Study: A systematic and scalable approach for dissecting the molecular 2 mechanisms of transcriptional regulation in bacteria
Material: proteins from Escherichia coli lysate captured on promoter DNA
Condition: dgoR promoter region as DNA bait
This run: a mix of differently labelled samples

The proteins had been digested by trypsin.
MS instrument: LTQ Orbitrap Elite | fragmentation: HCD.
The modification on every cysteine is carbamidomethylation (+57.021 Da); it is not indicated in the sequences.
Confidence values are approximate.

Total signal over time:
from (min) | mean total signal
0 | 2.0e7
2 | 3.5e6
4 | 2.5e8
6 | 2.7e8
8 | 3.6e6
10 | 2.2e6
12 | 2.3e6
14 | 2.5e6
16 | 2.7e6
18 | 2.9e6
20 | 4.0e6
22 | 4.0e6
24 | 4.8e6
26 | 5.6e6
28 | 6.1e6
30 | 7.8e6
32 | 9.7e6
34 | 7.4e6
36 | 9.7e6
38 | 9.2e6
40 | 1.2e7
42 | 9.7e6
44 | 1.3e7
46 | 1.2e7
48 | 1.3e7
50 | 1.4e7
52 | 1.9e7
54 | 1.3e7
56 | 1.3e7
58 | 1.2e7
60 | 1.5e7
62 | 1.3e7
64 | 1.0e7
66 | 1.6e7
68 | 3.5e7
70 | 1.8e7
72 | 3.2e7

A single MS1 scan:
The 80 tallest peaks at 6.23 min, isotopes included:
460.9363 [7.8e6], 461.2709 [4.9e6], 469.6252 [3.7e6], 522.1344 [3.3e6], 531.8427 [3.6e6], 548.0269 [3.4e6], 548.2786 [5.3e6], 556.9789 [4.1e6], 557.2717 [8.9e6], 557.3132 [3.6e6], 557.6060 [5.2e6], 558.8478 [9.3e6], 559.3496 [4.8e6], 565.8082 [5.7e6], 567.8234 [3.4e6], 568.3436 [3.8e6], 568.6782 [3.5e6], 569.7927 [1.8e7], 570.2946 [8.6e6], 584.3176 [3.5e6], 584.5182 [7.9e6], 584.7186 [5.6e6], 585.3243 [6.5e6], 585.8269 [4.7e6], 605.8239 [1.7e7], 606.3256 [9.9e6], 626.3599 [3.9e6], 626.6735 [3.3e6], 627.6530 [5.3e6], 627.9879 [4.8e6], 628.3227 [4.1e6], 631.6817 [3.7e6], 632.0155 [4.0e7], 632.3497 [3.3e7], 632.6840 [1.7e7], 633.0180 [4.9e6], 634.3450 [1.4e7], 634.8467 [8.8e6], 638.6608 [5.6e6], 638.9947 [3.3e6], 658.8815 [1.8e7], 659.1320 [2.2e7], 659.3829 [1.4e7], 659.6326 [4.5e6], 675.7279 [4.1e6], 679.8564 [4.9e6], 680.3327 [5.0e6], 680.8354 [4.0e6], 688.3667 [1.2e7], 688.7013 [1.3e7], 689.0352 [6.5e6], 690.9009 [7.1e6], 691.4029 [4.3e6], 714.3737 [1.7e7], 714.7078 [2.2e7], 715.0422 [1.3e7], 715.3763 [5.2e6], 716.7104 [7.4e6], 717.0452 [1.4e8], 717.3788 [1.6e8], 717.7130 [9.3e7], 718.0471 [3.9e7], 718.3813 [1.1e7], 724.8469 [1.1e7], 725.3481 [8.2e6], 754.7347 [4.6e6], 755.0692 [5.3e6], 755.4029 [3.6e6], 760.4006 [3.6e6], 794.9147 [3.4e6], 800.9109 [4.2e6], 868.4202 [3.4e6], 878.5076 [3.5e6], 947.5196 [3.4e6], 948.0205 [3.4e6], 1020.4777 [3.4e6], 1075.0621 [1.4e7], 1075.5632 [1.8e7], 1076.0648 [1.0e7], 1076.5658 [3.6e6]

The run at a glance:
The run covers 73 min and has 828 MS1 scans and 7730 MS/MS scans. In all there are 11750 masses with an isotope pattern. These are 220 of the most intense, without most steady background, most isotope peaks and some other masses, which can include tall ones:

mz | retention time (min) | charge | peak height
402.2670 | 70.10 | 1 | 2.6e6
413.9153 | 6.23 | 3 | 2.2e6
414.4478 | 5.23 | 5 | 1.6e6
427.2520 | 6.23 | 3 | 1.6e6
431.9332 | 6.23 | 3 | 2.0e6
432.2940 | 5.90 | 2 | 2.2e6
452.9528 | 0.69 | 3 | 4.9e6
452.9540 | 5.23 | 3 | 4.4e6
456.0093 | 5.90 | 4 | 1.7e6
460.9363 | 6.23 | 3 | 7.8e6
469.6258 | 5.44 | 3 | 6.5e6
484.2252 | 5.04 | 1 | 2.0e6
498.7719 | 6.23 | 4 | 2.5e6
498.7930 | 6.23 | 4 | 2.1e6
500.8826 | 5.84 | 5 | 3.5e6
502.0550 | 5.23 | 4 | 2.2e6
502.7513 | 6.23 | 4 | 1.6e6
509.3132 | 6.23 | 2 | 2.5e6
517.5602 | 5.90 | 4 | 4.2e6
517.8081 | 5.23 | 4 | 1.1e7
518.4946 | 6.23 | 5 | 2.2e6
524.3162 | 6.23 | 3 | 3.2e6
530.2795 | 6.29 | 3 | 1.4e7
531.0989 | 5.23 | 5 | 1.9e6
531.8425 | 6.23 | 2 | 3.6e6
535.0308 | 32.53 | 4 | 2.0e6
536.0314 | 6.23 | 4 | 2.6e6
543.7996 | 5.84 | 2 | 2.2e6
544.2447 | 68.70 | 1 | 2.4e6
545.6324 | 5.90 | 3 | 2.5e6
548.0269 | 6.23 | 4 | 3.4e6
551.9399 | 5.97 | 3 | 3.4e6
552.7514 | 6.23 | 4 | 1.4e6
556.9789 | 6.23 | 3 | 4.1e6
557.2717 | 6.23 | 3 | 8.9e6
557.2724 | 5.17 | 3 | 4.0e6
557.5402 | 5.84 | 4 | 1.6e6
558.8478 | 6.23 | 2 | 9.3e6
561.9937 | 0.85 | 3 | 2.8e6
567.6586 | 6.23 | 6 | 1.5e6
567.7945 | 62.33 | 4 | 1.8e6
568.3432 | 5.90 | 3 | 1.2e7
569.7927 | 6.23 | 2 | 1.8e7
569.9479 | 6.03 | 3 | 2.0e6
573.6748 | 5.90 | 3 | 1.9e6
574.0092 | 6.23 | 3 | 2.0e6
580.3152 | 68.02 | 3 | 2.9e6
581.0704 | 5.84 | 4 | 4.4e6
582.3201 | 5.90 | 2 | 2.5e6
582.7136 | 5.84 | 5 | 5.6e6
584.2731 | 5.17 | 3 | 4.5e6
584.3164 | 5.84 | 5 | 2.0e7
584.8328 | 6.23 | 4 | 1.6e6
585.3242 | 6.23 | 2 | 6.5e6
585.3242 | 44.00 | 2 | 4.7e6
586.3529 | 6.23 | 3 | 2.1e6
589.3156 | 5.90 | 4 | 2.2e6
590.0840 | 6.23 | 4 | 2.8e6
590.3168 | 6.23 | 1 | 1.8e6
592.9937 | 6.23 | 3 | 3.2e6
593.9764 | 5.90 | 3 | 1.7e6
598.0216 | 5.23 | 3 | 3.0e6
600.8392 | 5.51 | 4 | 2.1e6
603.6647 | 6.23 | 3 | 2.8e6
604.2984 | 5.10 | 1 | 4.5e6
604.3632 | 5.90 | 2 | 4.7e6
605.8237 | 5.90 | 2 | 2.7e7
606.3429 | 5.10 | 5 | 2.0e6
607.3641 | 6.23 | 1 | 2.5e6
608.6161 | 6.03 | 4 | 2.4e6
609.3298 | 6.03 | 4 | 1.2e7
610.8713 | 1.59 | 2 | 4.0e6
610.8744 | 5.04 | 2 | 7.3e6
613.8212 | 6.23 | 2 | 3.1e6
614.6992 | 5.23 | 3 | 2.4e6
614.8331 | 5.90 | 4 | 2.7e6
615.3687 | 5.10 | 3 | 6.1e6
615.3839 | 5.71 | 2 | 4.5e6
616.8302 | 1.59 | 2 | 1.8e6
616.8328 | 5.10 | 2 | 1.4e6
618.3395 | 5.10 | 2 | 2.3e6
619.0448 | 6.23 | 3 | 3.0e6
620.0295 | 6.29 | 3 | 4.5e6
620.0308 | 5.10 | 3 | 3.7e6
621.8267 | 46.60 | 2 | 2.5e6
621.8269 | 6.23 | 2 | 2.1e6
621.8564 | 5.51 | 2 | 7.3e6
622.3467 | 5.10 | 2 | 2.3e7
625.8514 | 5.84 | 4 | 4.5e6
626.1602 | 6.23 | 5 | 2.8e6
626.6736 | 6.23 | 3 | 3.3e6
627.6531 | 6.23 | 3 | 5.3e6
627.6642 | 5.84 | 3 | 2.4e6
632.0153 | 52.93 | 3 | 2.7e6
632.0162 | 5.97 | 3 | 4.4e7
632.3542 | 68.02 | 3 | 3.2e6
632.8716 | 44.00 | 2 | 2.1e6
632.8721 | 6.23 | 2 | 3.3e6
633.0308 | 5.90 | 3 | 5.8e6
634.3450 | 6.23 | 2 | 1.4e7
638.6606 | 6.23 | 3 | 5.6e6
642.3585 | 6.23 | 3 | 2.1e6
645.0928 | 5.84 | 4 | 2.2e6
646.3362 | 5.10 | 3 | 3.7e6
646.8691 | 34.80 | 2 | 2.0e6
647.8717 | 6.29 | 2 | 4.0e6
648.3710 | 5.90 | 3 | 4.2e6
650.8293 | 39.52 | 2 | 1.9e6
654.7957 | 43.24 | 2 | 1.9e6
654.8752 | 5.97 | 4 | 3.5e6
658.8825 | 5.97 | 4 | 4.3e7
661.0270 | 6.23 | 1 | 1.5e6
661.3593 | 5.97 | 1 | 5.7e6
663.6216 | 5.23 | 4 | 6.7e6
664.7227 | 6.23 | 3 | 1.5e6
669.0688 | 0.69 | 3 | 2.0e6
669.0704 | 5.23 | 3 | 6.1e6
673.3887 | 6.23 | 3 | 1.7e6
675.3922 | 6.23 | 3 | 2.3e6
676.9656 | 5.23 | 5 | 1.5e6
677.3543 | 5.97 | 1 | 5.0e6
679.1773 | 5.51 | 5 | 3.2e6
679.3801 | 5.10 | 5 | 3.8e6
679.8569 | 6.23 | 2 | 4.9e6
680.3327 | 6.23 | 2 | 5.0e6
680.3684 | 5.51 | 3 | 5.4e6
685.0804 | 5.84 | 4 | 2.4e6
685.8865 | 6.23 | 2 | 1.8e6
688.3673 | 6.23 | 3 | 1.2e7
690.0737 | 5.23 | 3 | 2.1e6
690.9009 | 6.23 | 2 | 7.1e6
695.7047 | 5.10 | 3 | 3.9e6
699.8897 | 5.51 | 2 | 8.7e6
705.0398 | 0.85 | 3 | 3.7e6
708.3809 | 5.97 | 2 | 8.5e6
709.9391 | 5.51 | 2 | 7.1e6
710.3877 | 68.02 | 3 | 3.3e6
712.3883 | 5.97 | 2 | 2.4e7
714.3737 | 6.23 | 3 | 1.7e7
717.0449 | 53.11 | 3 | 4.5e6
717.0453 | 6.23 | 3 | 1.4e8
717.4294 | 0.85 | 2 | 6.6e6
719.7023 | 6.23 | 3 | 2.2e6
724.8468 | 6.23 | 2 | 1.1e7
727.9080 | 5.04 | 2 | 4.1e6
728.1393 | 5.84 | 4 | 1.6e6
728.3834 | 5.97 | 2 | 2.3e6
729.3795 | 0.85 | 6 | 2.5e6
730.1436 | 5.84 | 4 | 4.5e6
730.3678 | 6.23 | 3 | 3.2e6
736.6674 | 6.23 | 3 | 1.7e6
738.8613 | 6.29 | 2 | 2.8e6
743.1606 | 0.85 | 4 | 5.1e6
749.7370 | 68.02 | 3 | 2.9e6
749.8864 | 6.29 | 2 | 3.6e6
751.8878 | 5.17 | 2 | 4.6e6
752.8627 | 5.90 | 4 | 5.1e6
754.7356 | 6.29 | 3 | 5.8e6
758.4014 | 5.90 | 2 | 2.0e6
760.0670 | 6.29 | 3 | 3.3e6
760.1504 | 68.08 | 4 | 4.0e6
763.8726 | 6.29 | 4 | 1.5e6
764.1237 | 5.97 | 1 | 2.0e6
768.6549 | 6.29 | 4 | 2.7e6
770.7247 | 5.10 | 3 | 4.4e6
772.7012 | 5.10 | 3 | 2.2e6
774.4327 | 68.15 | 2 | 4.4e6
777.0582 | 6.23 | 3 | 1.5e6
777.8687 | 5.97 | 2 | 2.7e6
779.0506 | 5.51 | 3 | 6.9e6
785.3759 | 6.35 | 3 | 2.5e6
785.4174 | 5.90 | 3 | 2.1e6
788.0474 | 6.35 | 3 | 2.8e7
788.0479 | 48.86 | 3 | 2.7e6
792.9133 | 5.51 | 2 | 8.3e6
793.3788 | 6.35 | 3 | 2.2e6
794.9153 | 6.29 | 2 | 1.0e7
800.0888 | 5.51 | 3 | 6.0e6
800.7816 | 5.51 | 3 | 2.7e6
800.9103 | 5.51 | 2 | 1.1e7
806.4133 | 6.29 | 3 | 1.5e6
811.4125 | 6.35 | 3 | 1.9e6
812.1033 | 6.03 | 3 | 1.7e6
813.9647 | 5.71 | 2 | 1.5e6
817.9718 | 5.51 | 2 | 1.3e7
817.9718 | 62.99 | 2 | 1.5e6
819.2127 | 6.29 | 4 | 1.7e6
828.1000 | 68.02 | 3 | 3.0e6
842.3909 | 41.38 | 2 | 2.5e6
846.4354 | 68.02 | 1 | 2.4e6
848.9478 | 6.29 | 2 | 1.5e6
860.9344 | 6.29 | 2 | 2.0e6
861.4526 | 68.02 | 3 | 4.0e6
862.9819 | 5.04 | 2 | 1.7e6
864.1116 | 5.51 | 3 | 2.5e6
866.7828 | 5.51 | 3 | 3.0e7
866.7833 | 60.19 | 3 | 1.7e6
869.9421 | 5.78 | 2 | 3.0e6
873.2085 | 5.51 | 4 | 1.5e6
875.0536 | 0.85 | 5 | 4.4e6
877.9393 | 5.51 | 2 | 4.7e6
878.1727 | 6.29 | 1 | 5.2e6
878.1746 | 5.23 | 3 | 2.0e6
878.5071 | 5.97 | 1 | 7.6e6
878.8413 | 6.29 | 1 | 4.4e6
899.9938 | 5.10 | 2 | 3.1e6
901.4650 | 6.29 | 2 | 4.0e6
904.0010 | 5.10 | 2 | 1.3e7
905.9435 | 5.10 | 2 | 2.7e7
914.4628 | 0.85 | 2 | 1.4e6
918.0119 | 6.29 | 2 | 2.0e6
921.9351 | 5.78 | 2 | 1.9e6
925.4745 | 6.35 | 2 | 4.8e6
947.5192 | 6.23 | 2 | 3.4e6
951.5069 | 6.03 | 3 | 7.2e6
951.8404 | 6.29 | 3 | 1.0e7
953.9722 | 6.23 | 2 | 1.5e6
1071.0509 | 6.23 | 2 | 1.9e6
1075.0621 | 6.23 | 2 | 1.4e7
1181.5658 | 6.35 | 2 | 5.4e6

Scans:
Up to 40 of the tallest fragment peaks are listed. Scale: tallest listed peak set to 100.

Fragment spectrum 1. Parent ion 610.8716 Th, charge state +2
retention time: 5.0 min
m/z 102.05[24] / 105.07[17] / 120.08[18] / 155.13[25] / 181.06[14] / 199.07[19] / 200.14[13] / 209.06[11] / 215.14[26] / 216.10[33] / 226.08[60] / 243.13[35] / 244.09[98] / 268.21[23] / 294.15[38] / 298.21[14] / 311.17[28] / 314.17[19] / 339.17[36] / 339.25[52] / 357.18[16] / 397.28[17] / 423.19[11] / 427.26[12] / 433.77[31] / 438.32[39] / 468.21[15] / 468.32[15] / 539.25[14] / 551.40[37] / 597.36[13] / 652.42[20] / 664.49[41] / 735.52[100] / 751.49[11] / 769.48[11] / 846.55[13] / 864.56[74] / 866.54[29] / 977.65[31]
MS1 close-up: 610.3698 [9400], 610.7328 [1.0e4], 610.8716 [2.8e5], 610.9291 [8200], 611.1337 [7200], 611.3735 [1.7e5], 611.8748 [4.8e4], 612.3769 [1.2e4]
Matched peaks: 155.13: y1, 268.21: y2, 339.25: y3, 438.32: y4, 551.40: y5, 664.49: y6, 735.52: y7, 864.56: y8, 977.65: y9, 244.09: b2, 357.18: b3, 846.55: y8-H2O, 226.08: b2-H2O, 339.17: b3-H2O, 468.21: b4-H2O, 539.25: b5-H2O, 102.05: a1, 216.10: a2, 215.14: internal-LE-CO, 243.13: internal-LE, 298.21: internal-ALL, 314.17: internal-LEA, 397.28: internal-ALLV, 427.26: internal-LEAL
Ranking:
1. ENLEALLVALK(+8) (99%)

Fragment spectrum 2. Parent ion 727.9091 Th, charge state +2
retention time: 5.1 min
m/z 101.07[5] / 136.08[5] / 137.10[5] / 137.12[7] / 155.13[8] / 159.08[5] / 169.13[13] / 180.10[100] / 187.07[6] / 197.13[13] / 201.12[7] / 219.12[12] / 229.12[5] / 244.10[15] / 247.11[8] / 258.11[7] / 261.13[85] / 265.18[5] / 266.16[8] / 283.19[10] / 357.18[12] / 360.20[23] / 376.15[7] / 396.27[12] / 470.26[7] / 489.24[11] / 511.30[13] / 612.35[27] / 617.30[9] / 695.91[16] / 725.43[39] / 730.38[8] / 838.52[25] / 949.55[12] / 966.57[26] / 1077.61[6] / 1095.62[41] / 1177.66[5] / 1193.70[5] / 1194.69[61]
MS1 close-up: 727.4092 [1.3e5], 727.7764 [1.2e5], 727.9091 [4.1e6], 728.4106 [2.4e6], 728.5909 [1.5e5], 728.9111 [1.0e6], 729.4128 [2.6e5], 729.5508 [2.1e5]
Matched peaks: 155.13: y1, 283.19: y2, 396.27: y3, 511.30: y4, 612.35: y5, 725.43: y6, 838.52: y7, 966.57: y8, 1095.62: y9, 1194.69: y10, 261.13: b2, 360.20: b3, 489.24: b4, 617.30: b5, 730.38: b6, 137.12: y1-H2O, 265.18: y2-H2O, 266.16: y2-NH3, 949.55: y8-NH3, 1077.61: y9-H2O, 1177.66: y10-NH3, 197.13: b2-CH4SO, 695.91: precursor-CH4SO++, 201.12: internal-VE-CO, 219.12: internal-M(ox)V-CO, 229.12: internal-VE, 247.11: internal-M(ox)V, 258.11: internal-EQ, 357.18: internal-VEQ, 376.15: internal-M(ox)VE, 470.26: internal-VEQI, 101.07: Q immonium
Ranking:
1. LM(ox)VEQILTDLQK(+8) (90%)

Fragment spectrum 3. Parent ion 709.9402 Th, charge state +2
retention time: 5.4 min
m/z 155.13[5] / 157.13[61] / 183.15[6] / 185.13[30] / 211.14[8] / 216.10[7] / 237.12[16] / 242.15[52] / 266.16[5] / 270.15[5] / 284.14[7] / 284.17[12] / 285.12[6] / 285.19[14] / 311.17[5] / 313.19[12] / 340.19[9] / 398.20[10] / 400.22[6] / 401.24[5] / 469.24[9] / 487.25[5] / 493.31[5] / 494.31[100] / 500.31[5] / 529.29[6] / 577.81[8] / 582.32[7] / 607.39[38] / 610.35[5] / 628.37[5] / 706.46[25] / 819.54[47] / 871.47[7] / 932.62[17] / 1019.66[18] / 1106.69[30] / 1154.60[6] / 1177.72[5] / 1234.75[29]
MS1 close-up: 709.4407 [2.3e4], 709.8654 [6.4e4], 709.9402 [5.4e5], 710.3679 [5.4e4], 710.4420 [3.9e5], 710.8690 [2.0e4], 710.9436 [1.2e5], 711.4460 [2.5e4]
Matched peaks: 155.13: y1, 284.17: y2, 494.31: y4, 607.39: y5, 706.46: y6, 819.54: y7, 932.62: y8, 1019.66: y9, 1106.69: y10, 1177.72: y11, 1234.75: y12, 185.13: b2, 242.15: b3, 313.19: b4, 400.22: b5, 487.25: b6, 266.16: y2-H2O, 469.24: b6-H2O, 582.32: b7-H2O, 157.13: a2, 285.19: a4, 183.15: internal-LP-CO, 211.14: internal-LP, 216.10: internal-GAS, 340.19: internal-PIE, 401.24: internal-SSIL
Ranking:
1. ALGASSILVLPIEK(+8) (99%)

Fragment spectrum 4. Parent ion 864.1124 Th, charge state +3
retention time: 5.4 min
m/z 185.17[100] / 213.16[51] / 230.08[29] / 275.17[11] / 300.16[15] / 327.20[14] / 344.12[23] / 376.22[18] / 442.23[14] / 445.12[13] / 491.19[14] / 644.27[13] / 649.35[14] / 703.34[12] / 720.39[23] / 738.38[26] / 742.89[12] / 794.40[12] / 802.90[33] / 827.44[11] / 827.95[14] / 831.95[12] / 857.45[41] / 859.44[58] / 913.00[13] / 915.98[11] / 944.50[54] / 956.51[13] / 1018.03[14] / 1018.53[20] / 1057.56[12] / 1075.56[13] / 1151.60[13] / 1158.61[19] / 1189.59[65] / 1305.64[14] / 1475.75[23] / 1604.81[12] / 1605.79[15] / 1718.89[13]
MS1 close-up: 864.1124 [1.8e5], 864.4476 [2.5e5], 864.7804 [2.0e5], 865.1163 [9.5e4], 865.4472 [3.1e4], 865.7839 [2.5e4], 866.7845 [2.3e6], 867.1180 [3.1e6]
Matched peaks: 275.17: y2, 376.22: y3, 649.35: y6, 720.39: y7, 857.45: y8, 956.51: y9, 1057.56: y10, 1158.61: y11, 1305.64: y12, 1475.75: y14, 738.38: y14++, 1604.81: y15, 802.90: y15++, 859.44: y16++, 915.98: y17++, 944.50: y18++, 1018.03: y19++, 1189.59: y22++, 213.16: b2, 327.20: b3, 442.23: b4, 703.34: b6, 794.40: y15-NH3++, 827.44: y16-CH4SO++, 185.17: a2, 230.08: internal-ND, 300.16: internal-IEG, 344.12: internal-NDN, 491.19: internal-NDNF, 827.95: y16-CH4SO++ iso1, 1018.53: y19++ iso1
Ranking:
1. VINDNFGIIEGLM(ox)TTVHATTATQK (99%)

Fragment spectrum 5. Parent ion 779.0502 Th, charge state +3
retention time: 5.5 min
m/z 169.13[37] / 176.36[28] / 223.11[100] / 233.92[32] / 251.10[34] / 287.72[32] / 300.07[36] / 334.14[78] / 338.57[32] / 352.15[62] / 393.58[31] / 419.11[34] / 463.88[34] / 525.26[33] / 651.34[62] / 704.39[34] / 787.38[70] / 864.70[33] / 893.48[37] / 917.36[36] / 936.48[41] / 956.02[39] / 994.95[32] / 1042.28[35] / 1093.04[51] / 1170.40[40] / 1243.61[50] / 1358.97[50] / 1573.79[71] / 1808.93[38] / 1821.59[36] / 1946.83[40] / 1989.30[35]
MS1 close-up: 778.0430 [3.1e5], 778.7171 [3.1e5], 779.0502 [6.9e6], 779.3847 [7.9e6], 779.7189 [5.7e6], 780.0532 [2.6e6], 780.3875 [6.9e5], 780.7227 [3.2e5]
Matched peaks: 651.34: y5, 787.38: y13++, 251.10: b2, 352.15: b3, 334.14: b3-H2O, 223.11: a2
Ranking:
1. SYTLPSLPYAYDALEPHFDK(+8) (60%)

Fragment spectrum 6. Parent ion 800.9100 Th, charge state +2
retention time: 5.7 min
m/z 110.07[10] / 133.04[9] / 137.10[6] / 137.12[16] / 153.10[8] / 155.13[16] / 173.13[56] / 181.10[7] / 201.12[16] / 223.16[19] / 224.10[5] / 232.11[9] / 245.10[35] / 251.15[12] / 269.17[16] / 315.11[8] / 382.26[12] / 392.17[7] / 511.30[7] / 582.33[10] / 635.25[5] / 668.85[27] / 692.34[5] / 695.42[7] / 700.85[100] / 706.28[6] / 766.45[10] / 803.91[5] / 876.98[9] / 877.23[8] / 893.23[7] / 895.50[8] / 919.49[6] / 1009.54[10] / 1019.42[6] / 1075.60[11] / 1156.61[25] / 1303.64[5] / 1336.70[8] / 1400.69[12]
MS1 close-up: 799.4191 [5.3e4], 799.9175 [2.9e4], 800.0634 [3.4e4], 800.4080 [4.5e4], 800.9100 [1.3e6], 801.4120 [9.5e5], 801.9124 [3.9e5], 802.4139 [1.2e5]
Matched peaks: 155.13: y1, 269.17: y2, 382.26: y3, 511.30: y4, 582.33: y5, 695.42: y6, 766.45: y7, 895.50: y8, 1009.54: y9, 1156.61: y10, 1303.64: y11, 1400.69: y12, 700.85: y12++, 201.12: b2, 137.12: y1-H2O, 1336.70: y12-CH4SO, 668.85: y12-CH4SO++, 692.34: y12-NH3++, 173.13: a2, 245.10: internal-PM(ox), 392.17: internal-PM(ox)F, 635.25: internal-PM(ox)FNE, 706.28: internal-PM(ox)FNEA
Ranking:
1. TVPM(ox)FNEALAELNK(+8) (99%)

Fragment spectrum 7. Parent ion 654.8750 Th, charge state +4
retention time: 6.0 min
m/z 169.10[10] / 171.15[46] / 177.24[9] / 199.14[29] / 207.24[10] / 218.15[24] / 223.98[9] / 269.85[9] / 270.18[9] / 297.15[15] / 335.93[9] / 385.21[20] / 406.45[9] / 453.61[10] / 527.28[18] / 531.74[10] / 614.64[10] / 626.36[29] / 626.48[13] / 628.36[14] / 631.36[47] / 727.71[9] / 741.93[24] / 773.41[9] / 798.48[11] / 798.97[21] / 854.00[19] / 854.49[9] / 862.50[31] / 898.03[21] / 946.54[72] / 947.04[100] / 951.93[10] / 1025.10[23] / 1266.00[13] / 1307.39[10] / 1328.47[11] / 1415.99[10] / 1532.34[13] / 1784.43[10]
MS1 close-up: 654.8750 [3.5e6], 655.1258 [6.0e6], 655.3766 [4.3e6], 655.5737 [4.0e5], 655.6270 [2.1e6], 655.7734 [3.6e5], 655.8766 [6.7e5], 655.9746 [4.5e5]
Matched peaks: 218.15: y2, 628.36: y11++, 741.93: y13++, 798.48: y14++, 862.50: y15++, 898.03: y16++, 946.54: y17++, 631.36: y17+++, 199.14: b2, 270.18: b3, 385.21: b4, 626.36: b7, 171.15: a2, 169.10: internal-PA, 947.04: y17++ iso1
Ranking:
1. VVADIAGVPAQINIAEVRKPELDAK (90%)

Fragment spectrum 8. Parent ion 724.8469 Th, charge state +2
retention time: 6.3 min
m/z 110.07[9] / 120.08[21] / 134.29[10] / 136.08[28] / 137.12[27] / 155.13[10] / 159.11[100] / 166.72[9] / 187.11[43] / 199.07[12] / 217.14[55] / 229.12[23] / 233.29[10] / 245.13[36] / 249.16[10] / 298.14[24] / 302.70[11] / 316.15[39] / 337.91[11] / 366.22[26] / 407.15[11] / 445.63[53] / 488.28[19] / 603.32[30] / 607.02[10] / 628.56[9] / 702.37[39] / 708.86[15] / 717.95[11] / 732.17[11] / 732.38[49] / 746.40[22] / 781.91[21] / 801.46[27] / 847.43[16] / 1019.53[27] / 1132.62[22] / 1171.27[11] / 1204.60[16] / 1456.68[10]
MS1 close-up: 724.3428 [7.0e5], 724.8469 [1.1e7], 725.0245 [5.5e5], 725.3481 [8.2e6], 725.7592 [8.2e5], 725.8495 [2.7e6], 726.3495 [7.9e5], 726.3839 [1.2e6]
Matched peaks: 155.13: y1, 732.38: y6, 245.13: b2, 137.12: y1-H2O, 217.14: a2, 120.08: F immonium
Ranking:
1. MLVEEDPGFFEK(+8) (55%)

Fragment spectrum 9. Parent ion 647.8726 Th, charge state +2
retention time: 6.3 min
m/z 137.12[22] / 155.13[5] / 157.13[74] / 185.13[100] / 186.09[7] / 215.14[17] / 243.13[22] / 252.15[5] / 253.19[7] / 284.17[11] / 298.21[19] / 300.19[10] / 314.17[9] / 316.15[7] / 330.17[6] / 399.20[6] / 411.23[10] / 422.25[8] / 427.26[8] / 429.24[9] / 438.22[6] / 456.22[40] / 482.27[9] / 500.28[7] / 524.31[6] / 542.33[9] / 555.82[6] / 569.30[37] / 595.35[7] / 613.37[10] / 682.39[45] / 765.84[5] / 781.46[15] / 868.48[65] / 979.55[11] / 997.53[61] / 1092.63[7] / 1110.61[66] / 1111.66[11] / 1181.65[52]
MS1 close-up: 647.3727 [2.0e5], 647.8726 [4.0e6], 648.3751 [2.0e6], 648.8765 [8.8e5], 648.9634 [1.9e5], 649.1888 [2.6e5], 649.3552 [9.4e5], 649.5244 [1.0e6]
Matched peaks: 284.17: y2, 399.20: y3, 456.22: y4, 569.30: y5, 682.39: y6, 781.46: y7, 868.48: y8, 997.53: y9, 1110.61: y10, 1181.65: y11, 185.13: b2, 298.21: b3, 157.13: a2, 215.14: internal-LE-CO, 243.13: internal-LE, 316.15: internal-ESV
Ranking:
1. IALESVLLGDK(+8)E (99%)

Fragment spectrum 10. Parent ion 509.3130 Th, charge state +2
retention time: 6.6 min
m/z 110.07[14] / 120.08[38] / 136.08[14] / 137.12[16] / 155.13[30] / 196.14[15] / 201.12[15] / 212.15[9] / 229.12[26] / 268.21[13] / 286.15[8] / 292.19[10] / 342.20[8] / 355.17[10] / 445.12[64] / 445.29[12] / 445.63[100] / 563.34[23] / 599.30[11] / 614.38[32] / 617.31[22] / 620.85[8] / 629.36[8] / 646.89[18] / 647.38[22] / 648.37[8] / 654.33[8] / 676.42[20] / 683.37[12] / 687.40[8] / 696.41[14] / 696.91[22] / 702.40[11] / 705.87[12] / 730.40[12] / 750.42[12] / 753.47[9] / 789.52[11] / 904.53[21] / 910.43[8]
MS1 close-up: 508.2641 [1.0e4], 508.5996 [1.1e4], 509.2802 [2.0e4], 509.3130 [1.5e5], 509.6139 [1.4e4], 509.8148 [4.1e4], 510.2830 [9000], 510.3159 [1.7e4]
Matched peaks: 155.13: y1, 292.19: y2, 563.34: y5, 676.42: y6, 904.53: y8, 229.12: b2, 342.20: b3, 137.12: y1-H2O, 201.12: a2, 110.07: H immonium
Ranking:
1. IDILIGTHK(+8) (99%)

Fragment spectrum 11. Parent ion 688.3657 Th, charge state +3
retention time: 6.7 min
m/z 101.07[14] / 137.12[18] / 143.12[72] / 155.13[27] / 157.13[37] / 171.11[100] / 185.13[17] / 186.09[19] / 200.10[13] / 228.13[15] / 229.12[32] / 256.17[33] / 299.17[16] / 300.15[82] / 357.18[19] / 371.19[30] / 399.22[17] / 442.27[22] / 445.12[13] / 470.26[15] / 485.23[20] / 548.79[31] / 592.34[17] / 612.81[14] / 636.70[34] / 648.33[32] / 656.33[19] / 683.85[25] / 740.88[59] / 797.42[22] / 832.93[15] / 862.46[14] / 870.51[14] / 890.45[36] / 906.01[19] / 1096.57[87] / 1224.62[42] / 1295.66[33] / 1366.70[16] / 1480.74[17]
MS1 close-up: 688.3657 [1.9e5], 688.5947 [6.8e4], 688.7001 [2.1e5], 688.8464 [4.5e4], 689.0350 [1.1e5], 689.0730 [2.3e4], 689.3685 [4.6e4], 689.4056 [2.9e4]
Matched peaks: 155.13: y1, 256.17: y2, 442.27: y4, 862.46: y7, 1096.57: y9, 548.79: y9++, 1224.62: y11, 612.81: y11++, 1295.66: y12, 648.33: y12++, 1366.70: y13, 683.85: y13++, 1480.74: y14, 740.88: y14++, 797.42: y15++, 832.93: y16++, 890.45: y17++, 171.11: b2, 399.22: b4, 470.26: b5, 137.12: y1-H2O, 143.12: a2, 157.13: internal-AI-CO, 185.13: internal-AI, 186.09: internal-NA, 200.10: internal-AAG, 228.13: internal-IN, 229.12: internal-ID, 299.17: internal-AIN, 300.15: internal-AID, 371.19: internal-AIDA
Ranking:
1. VAIDAINAAGAPHCFLSVTK(+8) (99%)

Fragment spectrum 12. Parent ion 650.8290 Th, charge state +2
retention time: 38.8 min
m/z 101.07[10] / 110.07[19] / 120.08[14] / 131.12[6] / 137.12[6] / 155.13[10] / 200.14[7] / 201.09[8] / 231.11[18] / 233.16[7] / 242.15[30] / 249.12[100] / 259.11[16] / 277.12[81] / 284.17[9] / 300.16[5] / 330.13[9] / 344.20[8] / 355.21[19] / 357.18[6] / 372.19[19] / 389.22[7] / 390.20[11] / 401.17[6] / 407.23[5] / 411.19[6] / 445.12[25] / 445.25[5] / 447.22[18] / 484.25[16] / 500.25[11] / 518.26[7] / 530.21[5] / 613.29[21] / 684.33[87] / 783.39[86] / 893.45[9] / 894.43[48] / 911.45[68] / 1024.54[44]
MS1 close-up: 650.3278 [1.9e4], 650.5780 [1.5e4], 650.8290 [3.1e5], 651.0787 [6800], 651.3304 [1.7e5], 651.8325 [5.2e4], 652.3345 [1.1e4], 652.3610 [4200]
Matched peaks: 155.13: y1, 284.17: y2, 355.21: y3, 484.25: y4, 613.29: y5, 684.33: y6, 783.39: y7, 911.45: y8, 1024.54: y9, 277.12: b2, 390.20: b3, 518.26: b4, 137.12: y1-H2O, 893.45: y8-H2O, 894.43: y8-NH3, 447.22: y8-H2O++, 259.11: b2-H2O, 372.19: b3-H2O, 500.25: b4-H2O, 249.12: a2, 201.09: internal-AE, 242.15: internal-IQ, 300.16: internal-VAE, 330.13: internal-AEE, 389.22: internal-FIQ, 401.17: internal-AEEA, 101.07: Q immonium, 120.08: F immonium
Ranking:
1. EFIQVAEEAEK(+8) (99%)

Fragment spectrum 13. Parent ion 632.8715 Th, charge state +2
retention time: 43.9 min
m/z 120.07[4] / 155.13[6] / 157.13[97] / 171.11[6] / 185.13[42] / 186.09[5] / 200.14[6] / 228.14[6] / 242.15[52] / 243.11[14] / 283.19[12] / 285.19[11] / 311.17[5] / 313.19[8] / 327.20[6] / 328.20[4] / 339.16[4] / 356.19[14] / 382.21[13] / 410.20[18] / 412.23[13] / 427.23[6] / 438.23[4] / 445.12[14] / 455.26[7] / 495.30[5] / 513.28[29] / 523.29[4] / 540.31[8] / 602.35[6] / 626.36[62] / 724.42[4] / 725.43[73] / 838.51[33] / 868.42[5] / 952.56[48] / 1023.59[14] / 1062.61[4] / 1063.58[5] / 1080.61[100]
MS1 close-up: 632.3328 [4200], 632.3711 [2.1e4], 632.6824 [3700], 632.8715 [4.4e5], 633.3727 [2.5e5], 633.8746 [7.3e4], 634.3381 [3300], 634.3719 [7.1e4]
Matched peaks: 155.13: y1, 283.19: y3, 412.23: y4, 513.28: y5, 626.36: y6, 725.43: y7, 838.51: y8, 952.56: y9, 1023.59: y10, 1080.61: y11, 185.13: b2, 242.15: b3, 313.19: b4, 540.31: b6, 1062.61: y11-H2O, 410.20: b5-NH3, 523.29: b6-NH3, 157.13: a2, 285.19: a4, 171.11: internal-LG, 186.09: internal-AN, 200.14: internal-NL-CO, 228.14: internal-NL, 243.11: internal-GAN, 327.20: internal-NLV, 356.19: internal-LGAN
Ranking:
1. ALGANLVLTEGAK(+8) (99%)

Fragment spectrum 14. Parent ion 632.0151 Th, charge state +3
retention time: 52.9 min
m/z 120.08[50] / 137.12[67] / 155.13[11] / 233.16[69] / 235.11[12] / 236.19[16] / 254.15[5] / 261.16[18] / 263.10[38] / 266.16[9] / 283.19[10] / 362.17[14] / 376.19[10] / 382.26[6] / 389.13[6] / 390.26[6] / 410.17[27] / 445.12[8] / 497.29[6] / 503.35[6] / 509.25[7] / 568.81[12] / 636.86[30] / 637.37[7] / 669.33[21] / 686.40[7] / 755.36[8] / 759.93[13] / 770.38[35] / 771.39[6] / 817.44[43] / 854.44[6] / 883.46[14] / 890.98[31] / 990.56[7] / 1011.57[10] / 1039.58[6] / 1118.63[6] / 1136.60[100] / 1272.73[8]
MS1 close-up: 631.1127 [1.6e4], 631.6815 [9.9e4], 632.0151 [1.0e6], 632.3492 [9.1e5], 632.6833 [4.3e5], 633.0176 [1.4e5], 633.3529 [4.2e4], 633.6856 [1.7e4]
Matched peaks: 155.13: y1, 283.19: y2, 382.26: y3, 497.29: y4, 669.33: y6, 770.38: y7, 883.46: y8, 1136.60: y11, 568.81: y11++, 636.86: y12++, 686.40: y13++, 759.93: y14++, 817.44: y15++, 890.98: y16++, 261.16: b2, 376.19: b3, 1011.57: b9, 137.12: y1-H2O, 266.16: y2-NH3, 233.16: a2, 235.11: internal-FD-CO, 236.19: internal-VK(+8), 254.15: internal-PGV, 263.10: internal-FD, 362.17: internal-DFV, 389.13: internal-TGDD, 390.26: internal-VK(+8)PG, 410.17: internal-FDF, 120.08: F immonium
Ranking:
1. IFDFVK(+8)PGVITGDDVQK(+8) (99%)

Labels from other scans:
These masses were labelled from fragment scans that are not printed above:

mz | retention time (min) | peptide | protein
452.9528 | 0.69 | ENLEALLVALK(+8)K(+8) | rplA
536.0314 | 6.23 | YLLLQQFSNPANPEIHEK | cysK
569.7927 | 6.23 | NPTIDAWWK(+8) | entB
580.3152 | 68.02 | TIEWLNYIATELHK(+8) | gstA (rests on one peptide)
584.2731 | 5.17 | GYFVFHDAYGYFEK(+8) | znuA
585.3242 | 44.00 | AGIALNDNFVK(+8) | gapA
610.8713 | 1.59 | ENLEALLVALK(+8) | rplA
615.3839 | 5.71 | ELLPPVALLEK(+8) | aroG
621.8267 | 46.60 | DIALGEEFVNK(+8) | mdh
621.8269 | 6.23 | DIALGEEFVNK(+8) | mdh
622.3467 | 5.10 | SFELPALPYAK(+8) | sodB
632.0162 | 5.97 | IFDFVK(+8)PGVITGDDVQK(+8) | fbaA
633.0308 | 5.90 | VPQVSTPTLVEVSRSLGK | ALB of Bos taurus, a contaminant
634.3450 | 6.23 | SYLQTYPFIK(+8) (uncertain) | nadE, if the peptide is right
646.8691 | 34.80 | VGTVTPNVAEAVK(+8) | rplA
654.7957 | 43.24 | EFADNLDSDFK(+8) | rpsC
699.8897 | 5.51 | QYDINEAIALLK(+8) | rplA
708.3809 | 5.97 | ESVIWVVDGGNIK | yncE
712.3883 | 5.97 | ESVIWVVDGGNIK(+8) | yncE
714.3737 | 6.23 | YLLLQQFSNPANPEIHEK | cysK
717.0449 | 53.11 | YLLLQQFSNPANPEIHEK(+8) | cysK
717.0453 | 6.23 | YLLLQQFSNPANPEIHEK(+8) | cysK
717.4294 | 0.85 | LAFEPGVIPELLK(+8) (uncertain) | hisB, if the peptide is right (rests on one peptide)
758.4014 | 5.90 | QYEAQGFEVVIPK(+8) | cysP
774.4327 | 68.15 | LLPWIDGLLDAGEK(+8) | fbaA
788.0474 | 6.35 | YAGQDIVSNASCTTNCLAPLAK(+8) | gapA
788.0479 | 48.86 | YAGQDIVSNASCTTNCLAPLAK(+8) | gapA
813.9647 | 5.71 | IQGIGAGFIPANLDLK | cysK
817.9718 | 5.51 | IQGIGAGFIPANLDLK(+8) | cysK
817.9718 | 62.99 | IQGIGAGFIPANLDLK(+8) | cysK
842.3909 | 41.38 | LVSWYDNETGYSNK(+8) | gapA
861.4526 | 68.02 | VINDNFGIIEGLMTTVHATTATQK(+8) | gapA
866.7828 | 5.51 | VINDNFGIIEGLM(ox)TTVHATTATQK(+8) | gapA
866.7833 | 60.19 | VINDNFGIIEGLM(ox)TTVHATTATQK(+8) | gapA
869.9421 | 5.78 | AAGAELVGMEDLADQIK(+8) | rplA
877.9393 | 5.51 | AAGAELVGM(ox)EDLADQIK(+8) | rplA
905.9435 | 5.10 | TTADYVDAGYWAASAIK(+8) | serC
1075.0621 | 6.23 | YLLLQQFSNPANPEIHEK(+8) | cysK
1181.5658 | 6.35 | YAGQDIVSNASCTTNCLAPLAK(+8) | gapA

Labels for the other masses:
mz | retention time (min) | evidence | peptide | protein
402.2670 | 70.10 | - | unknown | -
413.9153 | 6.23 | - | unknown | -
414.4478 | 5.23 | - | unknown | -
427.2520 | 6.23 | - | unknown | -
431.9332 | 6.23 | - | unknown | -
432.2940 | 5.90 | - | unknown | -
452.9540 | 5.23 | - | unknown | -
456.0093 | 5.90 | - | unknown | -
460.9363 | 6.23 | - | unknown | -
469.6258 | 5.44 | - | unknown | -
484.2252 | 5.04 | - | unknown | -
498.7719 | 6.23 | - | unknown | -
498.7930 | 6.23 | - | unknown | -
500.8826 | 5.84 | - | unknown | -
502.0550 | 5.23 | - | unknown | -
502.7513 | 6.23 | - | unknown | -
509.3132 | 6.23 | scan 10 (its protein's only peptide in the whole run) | IDILIGTHK(+8) | mfd (rests on one peptide)
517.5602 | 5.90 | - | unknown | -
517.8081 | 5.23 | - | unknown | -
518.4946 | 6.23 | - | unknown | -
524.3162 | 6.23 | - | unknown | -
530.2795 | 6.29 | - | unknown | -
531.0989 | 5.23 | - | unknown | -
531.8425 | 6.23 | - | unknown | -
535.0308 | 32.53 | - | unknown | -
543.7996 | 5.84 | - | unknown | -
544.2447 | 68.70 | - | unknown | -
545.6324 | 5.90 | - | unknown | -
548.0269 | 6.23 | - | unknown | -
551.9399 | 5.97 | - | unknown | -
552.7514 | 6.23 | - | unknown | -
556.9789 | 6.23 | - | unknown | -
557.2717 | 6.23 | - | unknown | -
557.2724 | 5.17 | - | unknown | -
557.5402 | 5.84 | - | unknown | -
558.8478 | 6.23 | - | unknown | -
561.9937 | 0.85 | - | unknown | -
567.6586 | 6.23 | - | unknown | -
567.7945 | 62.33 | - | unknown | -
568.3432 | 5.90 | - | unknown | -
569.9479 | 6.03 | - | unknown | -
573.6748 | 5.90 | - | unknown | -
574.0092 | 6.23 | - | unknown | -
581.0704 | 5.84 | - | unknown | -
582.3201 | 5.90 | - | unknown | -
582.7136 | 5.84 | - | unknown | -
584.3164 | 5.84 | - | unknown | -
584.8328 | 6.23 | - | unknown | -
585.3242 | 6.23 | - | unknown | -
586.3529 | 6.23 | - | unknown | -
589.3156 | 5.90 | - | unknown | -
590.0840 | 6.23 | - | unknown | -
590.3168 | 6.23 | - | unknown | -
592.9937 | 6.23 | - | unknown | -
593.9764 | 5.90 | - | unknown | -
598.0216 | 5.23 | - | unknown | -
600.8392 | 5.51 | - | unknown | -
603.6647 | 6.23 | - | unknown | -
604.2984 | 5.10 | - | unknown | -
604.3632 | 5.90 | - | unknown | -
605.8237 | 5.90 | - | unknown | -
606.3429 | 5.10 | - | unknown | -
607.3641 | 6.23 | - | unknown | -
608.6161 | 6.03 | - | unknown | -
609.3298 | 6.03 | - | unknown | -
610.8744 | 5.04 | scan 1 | ENLEALLVALK(+8) | rplA
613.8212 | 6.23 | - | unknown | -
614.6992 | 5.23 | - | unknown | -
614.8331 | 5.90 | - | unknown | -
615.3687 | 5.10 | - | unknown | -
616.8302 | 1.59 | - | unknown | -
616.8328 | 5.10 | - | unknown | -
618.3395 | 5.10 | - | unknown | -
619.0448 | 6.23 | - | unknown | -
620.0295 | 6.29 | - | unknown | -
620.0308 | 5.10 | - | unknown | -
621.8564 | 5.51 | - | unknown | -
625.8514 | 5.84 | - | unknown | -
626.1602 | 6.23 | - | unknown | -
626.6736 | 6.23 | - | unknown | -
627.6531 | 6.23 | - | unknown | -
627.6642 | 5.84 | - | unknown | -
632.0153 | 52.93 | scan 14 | IFDFVK(+8)PGVITGDDVQK(+8) | fbaA
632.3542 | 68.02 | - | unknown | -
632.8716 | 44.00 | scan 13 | ALGANLVLTEGAK(+8) | cysK
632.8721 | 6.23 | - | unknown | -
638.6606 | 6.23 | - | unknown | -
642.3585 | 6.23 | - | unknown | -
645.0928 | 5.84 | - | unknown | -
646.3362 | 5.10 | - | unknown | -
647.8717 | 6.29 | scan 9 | IALESVLLGDK(+8)E | deoD
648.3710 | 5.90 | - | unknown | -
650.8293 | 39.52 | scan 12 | EFIQVAEEAEK(+8) | serC
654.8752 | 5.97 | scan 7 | VVADIAGVPAQINIAEVRKPELDAK | rpsC
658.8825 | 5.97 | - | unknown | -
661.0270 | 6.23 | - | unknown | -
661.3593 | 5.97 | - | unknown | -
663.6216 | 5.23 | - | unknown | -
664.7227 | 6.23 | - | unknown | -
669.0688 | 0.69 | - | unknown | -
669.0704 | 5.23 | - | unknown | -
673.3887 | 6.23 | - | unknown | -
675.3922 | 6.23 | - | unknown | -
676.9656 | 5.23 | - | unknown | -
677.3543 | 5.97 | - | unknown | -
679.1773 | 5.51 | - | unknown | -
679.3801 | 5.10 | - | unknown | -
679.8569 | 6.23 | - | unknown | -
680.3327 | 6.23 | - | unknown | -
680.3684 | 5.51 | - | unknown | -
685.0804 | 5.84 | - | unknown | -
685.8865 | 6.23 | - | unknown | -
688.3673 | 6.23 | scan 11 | VAIDAINAAGAPHCFLSVTK(+8) | aroG
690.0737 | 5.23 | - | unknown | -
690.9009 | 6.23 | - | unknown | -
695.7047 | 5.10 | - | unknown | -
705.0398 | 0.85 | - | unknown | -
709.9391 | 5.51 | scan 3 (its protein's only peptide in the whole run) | ALGASSILVLPIEK(+8) | hisG (rests on one peptide)
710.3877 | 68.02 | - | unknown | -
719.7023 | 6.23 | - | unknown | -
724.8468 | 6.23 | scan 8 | MLVEEDPGFFEK(+8) (uncertain) | can, if the peptide is right
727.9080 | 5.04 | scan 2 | LM(ox)VEQILTDLQK(+8) | galE
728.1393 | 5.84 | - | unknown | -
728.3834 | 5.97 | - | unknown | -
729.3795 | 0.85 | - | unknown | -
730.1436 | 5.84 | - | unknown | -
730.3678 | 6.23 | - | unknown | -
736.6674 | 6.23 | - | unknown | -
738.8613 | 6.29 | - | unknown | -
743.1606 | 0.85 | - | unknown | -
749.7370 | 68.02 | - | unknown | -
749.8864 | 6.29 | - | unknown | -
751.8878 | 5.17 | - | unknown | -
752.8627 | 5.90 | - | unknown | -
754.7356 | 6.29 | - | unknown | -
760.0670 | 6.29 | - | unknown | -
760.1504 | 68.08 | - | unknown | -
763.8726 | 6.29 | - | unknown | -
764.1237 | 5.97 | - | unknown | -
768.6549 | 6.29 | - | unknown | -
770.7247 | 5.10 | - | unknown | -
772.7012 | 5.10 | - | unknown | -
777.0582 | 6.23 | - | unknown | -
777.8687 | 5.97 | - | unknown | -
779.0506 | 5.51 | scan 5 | SYTLPSLPYAYDALEPHFDK(+8) (uncertain) | sodA, if the peptide is right
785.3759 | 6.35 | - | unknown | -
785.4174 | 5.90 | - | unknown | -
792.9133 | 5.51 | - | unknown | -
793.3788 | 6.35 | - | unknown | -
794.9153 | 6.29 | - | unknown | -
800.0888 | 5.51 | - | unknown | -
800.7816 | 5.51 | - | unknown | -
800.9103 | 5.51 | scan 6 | TVPM(ox)FNEALAELNK(+8) | rpsB
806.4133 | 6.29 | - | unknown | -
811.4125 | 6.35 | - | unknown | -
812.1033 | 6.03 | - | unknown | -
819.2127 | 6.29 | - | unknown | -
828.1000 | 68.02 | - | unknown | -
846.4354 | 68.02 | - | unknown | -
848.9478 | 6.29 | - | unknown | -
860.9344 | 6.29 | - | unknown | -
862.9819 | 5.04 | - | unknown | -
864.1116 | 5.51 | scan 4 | VINDNFGIIEGLM(ox)TTVHATTATQK | gapA
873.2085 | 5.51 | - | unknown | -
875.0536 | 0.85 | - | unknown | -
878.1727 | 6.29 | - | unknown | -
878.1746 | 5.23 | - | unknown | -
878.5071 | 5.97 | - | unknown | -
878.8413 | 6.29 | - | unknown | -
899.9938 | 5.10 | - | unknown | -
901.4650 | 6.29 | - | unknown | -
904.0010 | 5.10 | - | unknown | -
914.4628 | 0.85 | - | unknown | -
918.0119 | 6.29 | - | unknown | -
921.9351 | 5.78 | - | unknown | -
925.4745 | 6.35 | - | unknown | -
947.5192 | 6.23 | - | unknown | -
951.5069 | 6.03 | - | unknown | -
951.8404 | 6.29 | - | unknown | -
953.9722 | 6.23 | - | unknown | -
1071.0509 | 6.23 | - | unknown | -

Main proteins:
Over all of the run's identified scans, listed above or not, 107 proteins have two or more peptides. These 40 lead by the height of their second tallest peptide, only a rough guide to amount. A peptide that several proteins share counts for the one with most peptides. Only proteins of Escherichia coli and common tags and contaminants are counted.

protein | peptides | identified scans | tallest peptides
Glyceraldehyde-3-phosphate dehydrogenase A (gapA, P0A9B4) | 12 | 152 | 3.0e7 2.8e7 4.7e6
Cysteine synthase A (cysK, P0ABK6) | 7 | 93 | 1.4e8 1.3e7 2.1e6
Large ribosomal subunit protein uL1 (rplA, P0A7L2) | 8 | 51 | 8.7e6 7.3e6 4.9e6
Phospho-2-dehydro-3-deoxyheptonate aldolase, Phe-sensitive (aroG, P0AB92) | 5 | 15 | 1.2e7 4.5e6 7.1e4
Fructose-bisphosphate aldolase class 2 (fbaA, P0AB72) | 12 | 35 | 4.4e7 4.4e6 9.9e5
Phosphoserine aminotransferase (serC, P23721) | 8 | 28 | 2.7e7 1.9e6 6.3e5
Small ribosomal subunit protein uS3 (rpsC, P0A7V5) | 4 | 11 | 3.5e6 1.9e6 6.9e4
Small ribosomal subunit protein uS2 (rpsB, P0A7V2) | 5 | 42 | 1.1e7 8.3e5 8.1e5
UDP-glucose 4-epimerase (galE, P09147) | 3 | 13 | 4.1e6 8.1e5 1.7e5
Malate dehydrogenase (mdh, P61891) | 3 | 27 | 2.5e6 7.4e5 4.2e4
Uncharacterized protein YncE (yncE, P76116) | 7 | 27 | 2.4e7 6.0e5 2.7e5
Superoxide dismutase [Fe] (sodB, P0AGD5) | 4 | 18 | 2.3e7 5.6e5 1.7e5
Succinate--CoA ligase [ADP-forming] subunit alpha (sucD, P0AGF1) | 6 | 16 | 9.0e5 4.9e5 3.3e5
Ornithine carbamoyltransferase (argI, Q8XCB8) | 5 | 14 | 7.1e5 4.5e5 8.3e4
Albumin (ALB, P02769, Bos taurus), a common contaminant | 19 | 32 | 5.8e6 3.9e5 2.5e5
Elongation factor Ts (tsf, P0A6P3) | 10 | 23 | 4.1e5 3.7e5 3.2e5
Alkyl hydroperoxide reductase C (ahpC, P0AE10) | 6 | 11 | 4.9e5 3.5e5 1.7e5
Large ribosomal subunit protein uL2 (rplB, P60424) | 3 | 9 | 5.5e5 3.5e5 0
Transaldolase B (talB, P0A871) | 8 | 14 | 9.0e5 3.1e5 3.0e5
Large ribosomal subunit protein bL9 (rplI, P0A7R3) | 4 | 5 | 4.2e5 2.7e5 5.9e4
Phosphoglycerate kinase (pgk, Q8XD03) | 3 | 4 | 5.0e5 2.7e5 5.3e4
ABC transporter arginine-binding protein 1 (artJ, P30860) | 7 | 10 | 6.3e5 2.5e5 1.3e5
High-affinity zinc uptake system protein ZnuA (znuA, P39172) | 3 | 10 | 4.5e6 2.5e5 3.4e4
Elongation factor Tu (tufA, P0A6N3) | 6 | 7 | 3.8e5 2.3e5 1.6e5
Glutamate/aspartate import solute-binding protein (gltI, P37902) | 7 | 11 | 3.2e5 2.2e5 1.1e5
Protein/nucleic acid deglycase HchA (hchA, Q8XB78) | 2 | 7 | 9.8e5 2.2e5
Fructose-bisphosphate aldolase class 1 (fbaB, P0A991) | 2 | 5 | 2.2e5 2.2e5
Thiol peroxidase (tpx, P0A864) | 3 | 3 | 3.4e5 2.1e5 1.7e5
Spermidine/putrescine-binding periplasmic protein (potD, P0AFK9) | 9 | 12 | 2.6e5 2.0e5 1.6e5
2,3-bisphosphoglycerate-dependent phosphoglycerate mutase (gpmA, P62709) | 6 | 8 | 3.2e5 1.8e5 1.3e5
Glutaredoxin 2 (grxB, P0AC61) | 2 | 4 | 1.9e6 1.8e5
Isocitrate lyase (aceA, P0A9G6) | 4 | 5 | 2.1e5 1.5e5 8.6e4
Enterobactin synthase component B (entB, P0ADI5) | 4 | 5 | 1.8e7 1.4e5 5.7e4
Large ribosomal subunit protein uL22 (rplV, P61177) | 2 | 10 | 4.9e5 1.3e5
Large ribosomal subunit protein bL12 (rplL, P0A7K4) | 3 | 3 | 1.6e5 1.3e5 2.5e4
D-methionine-binding lipoprotein MetQ (metQ, P28635) | 9 | 15 | 2.5e5 1.2e5 8.8e4
Carbonic anhydrase 2 (can, P61517) | 2 | 9 | 1.1e7 1.2e5
NH(3)-dependent NAD(+) synthetase (nadE, P18843) | 3 | 7 | 1.4e7 1.2e5 9.3e4
Aspartate carbamoyltransferase catalytic subunit (pyrB, P0A788) | 3 | 5 | 3.0e5 1.2e5 7.4e4
Outer membrane porin C (ompC, P06996) | 6 | 11 | 1.3e5 1.1e5 9.0e4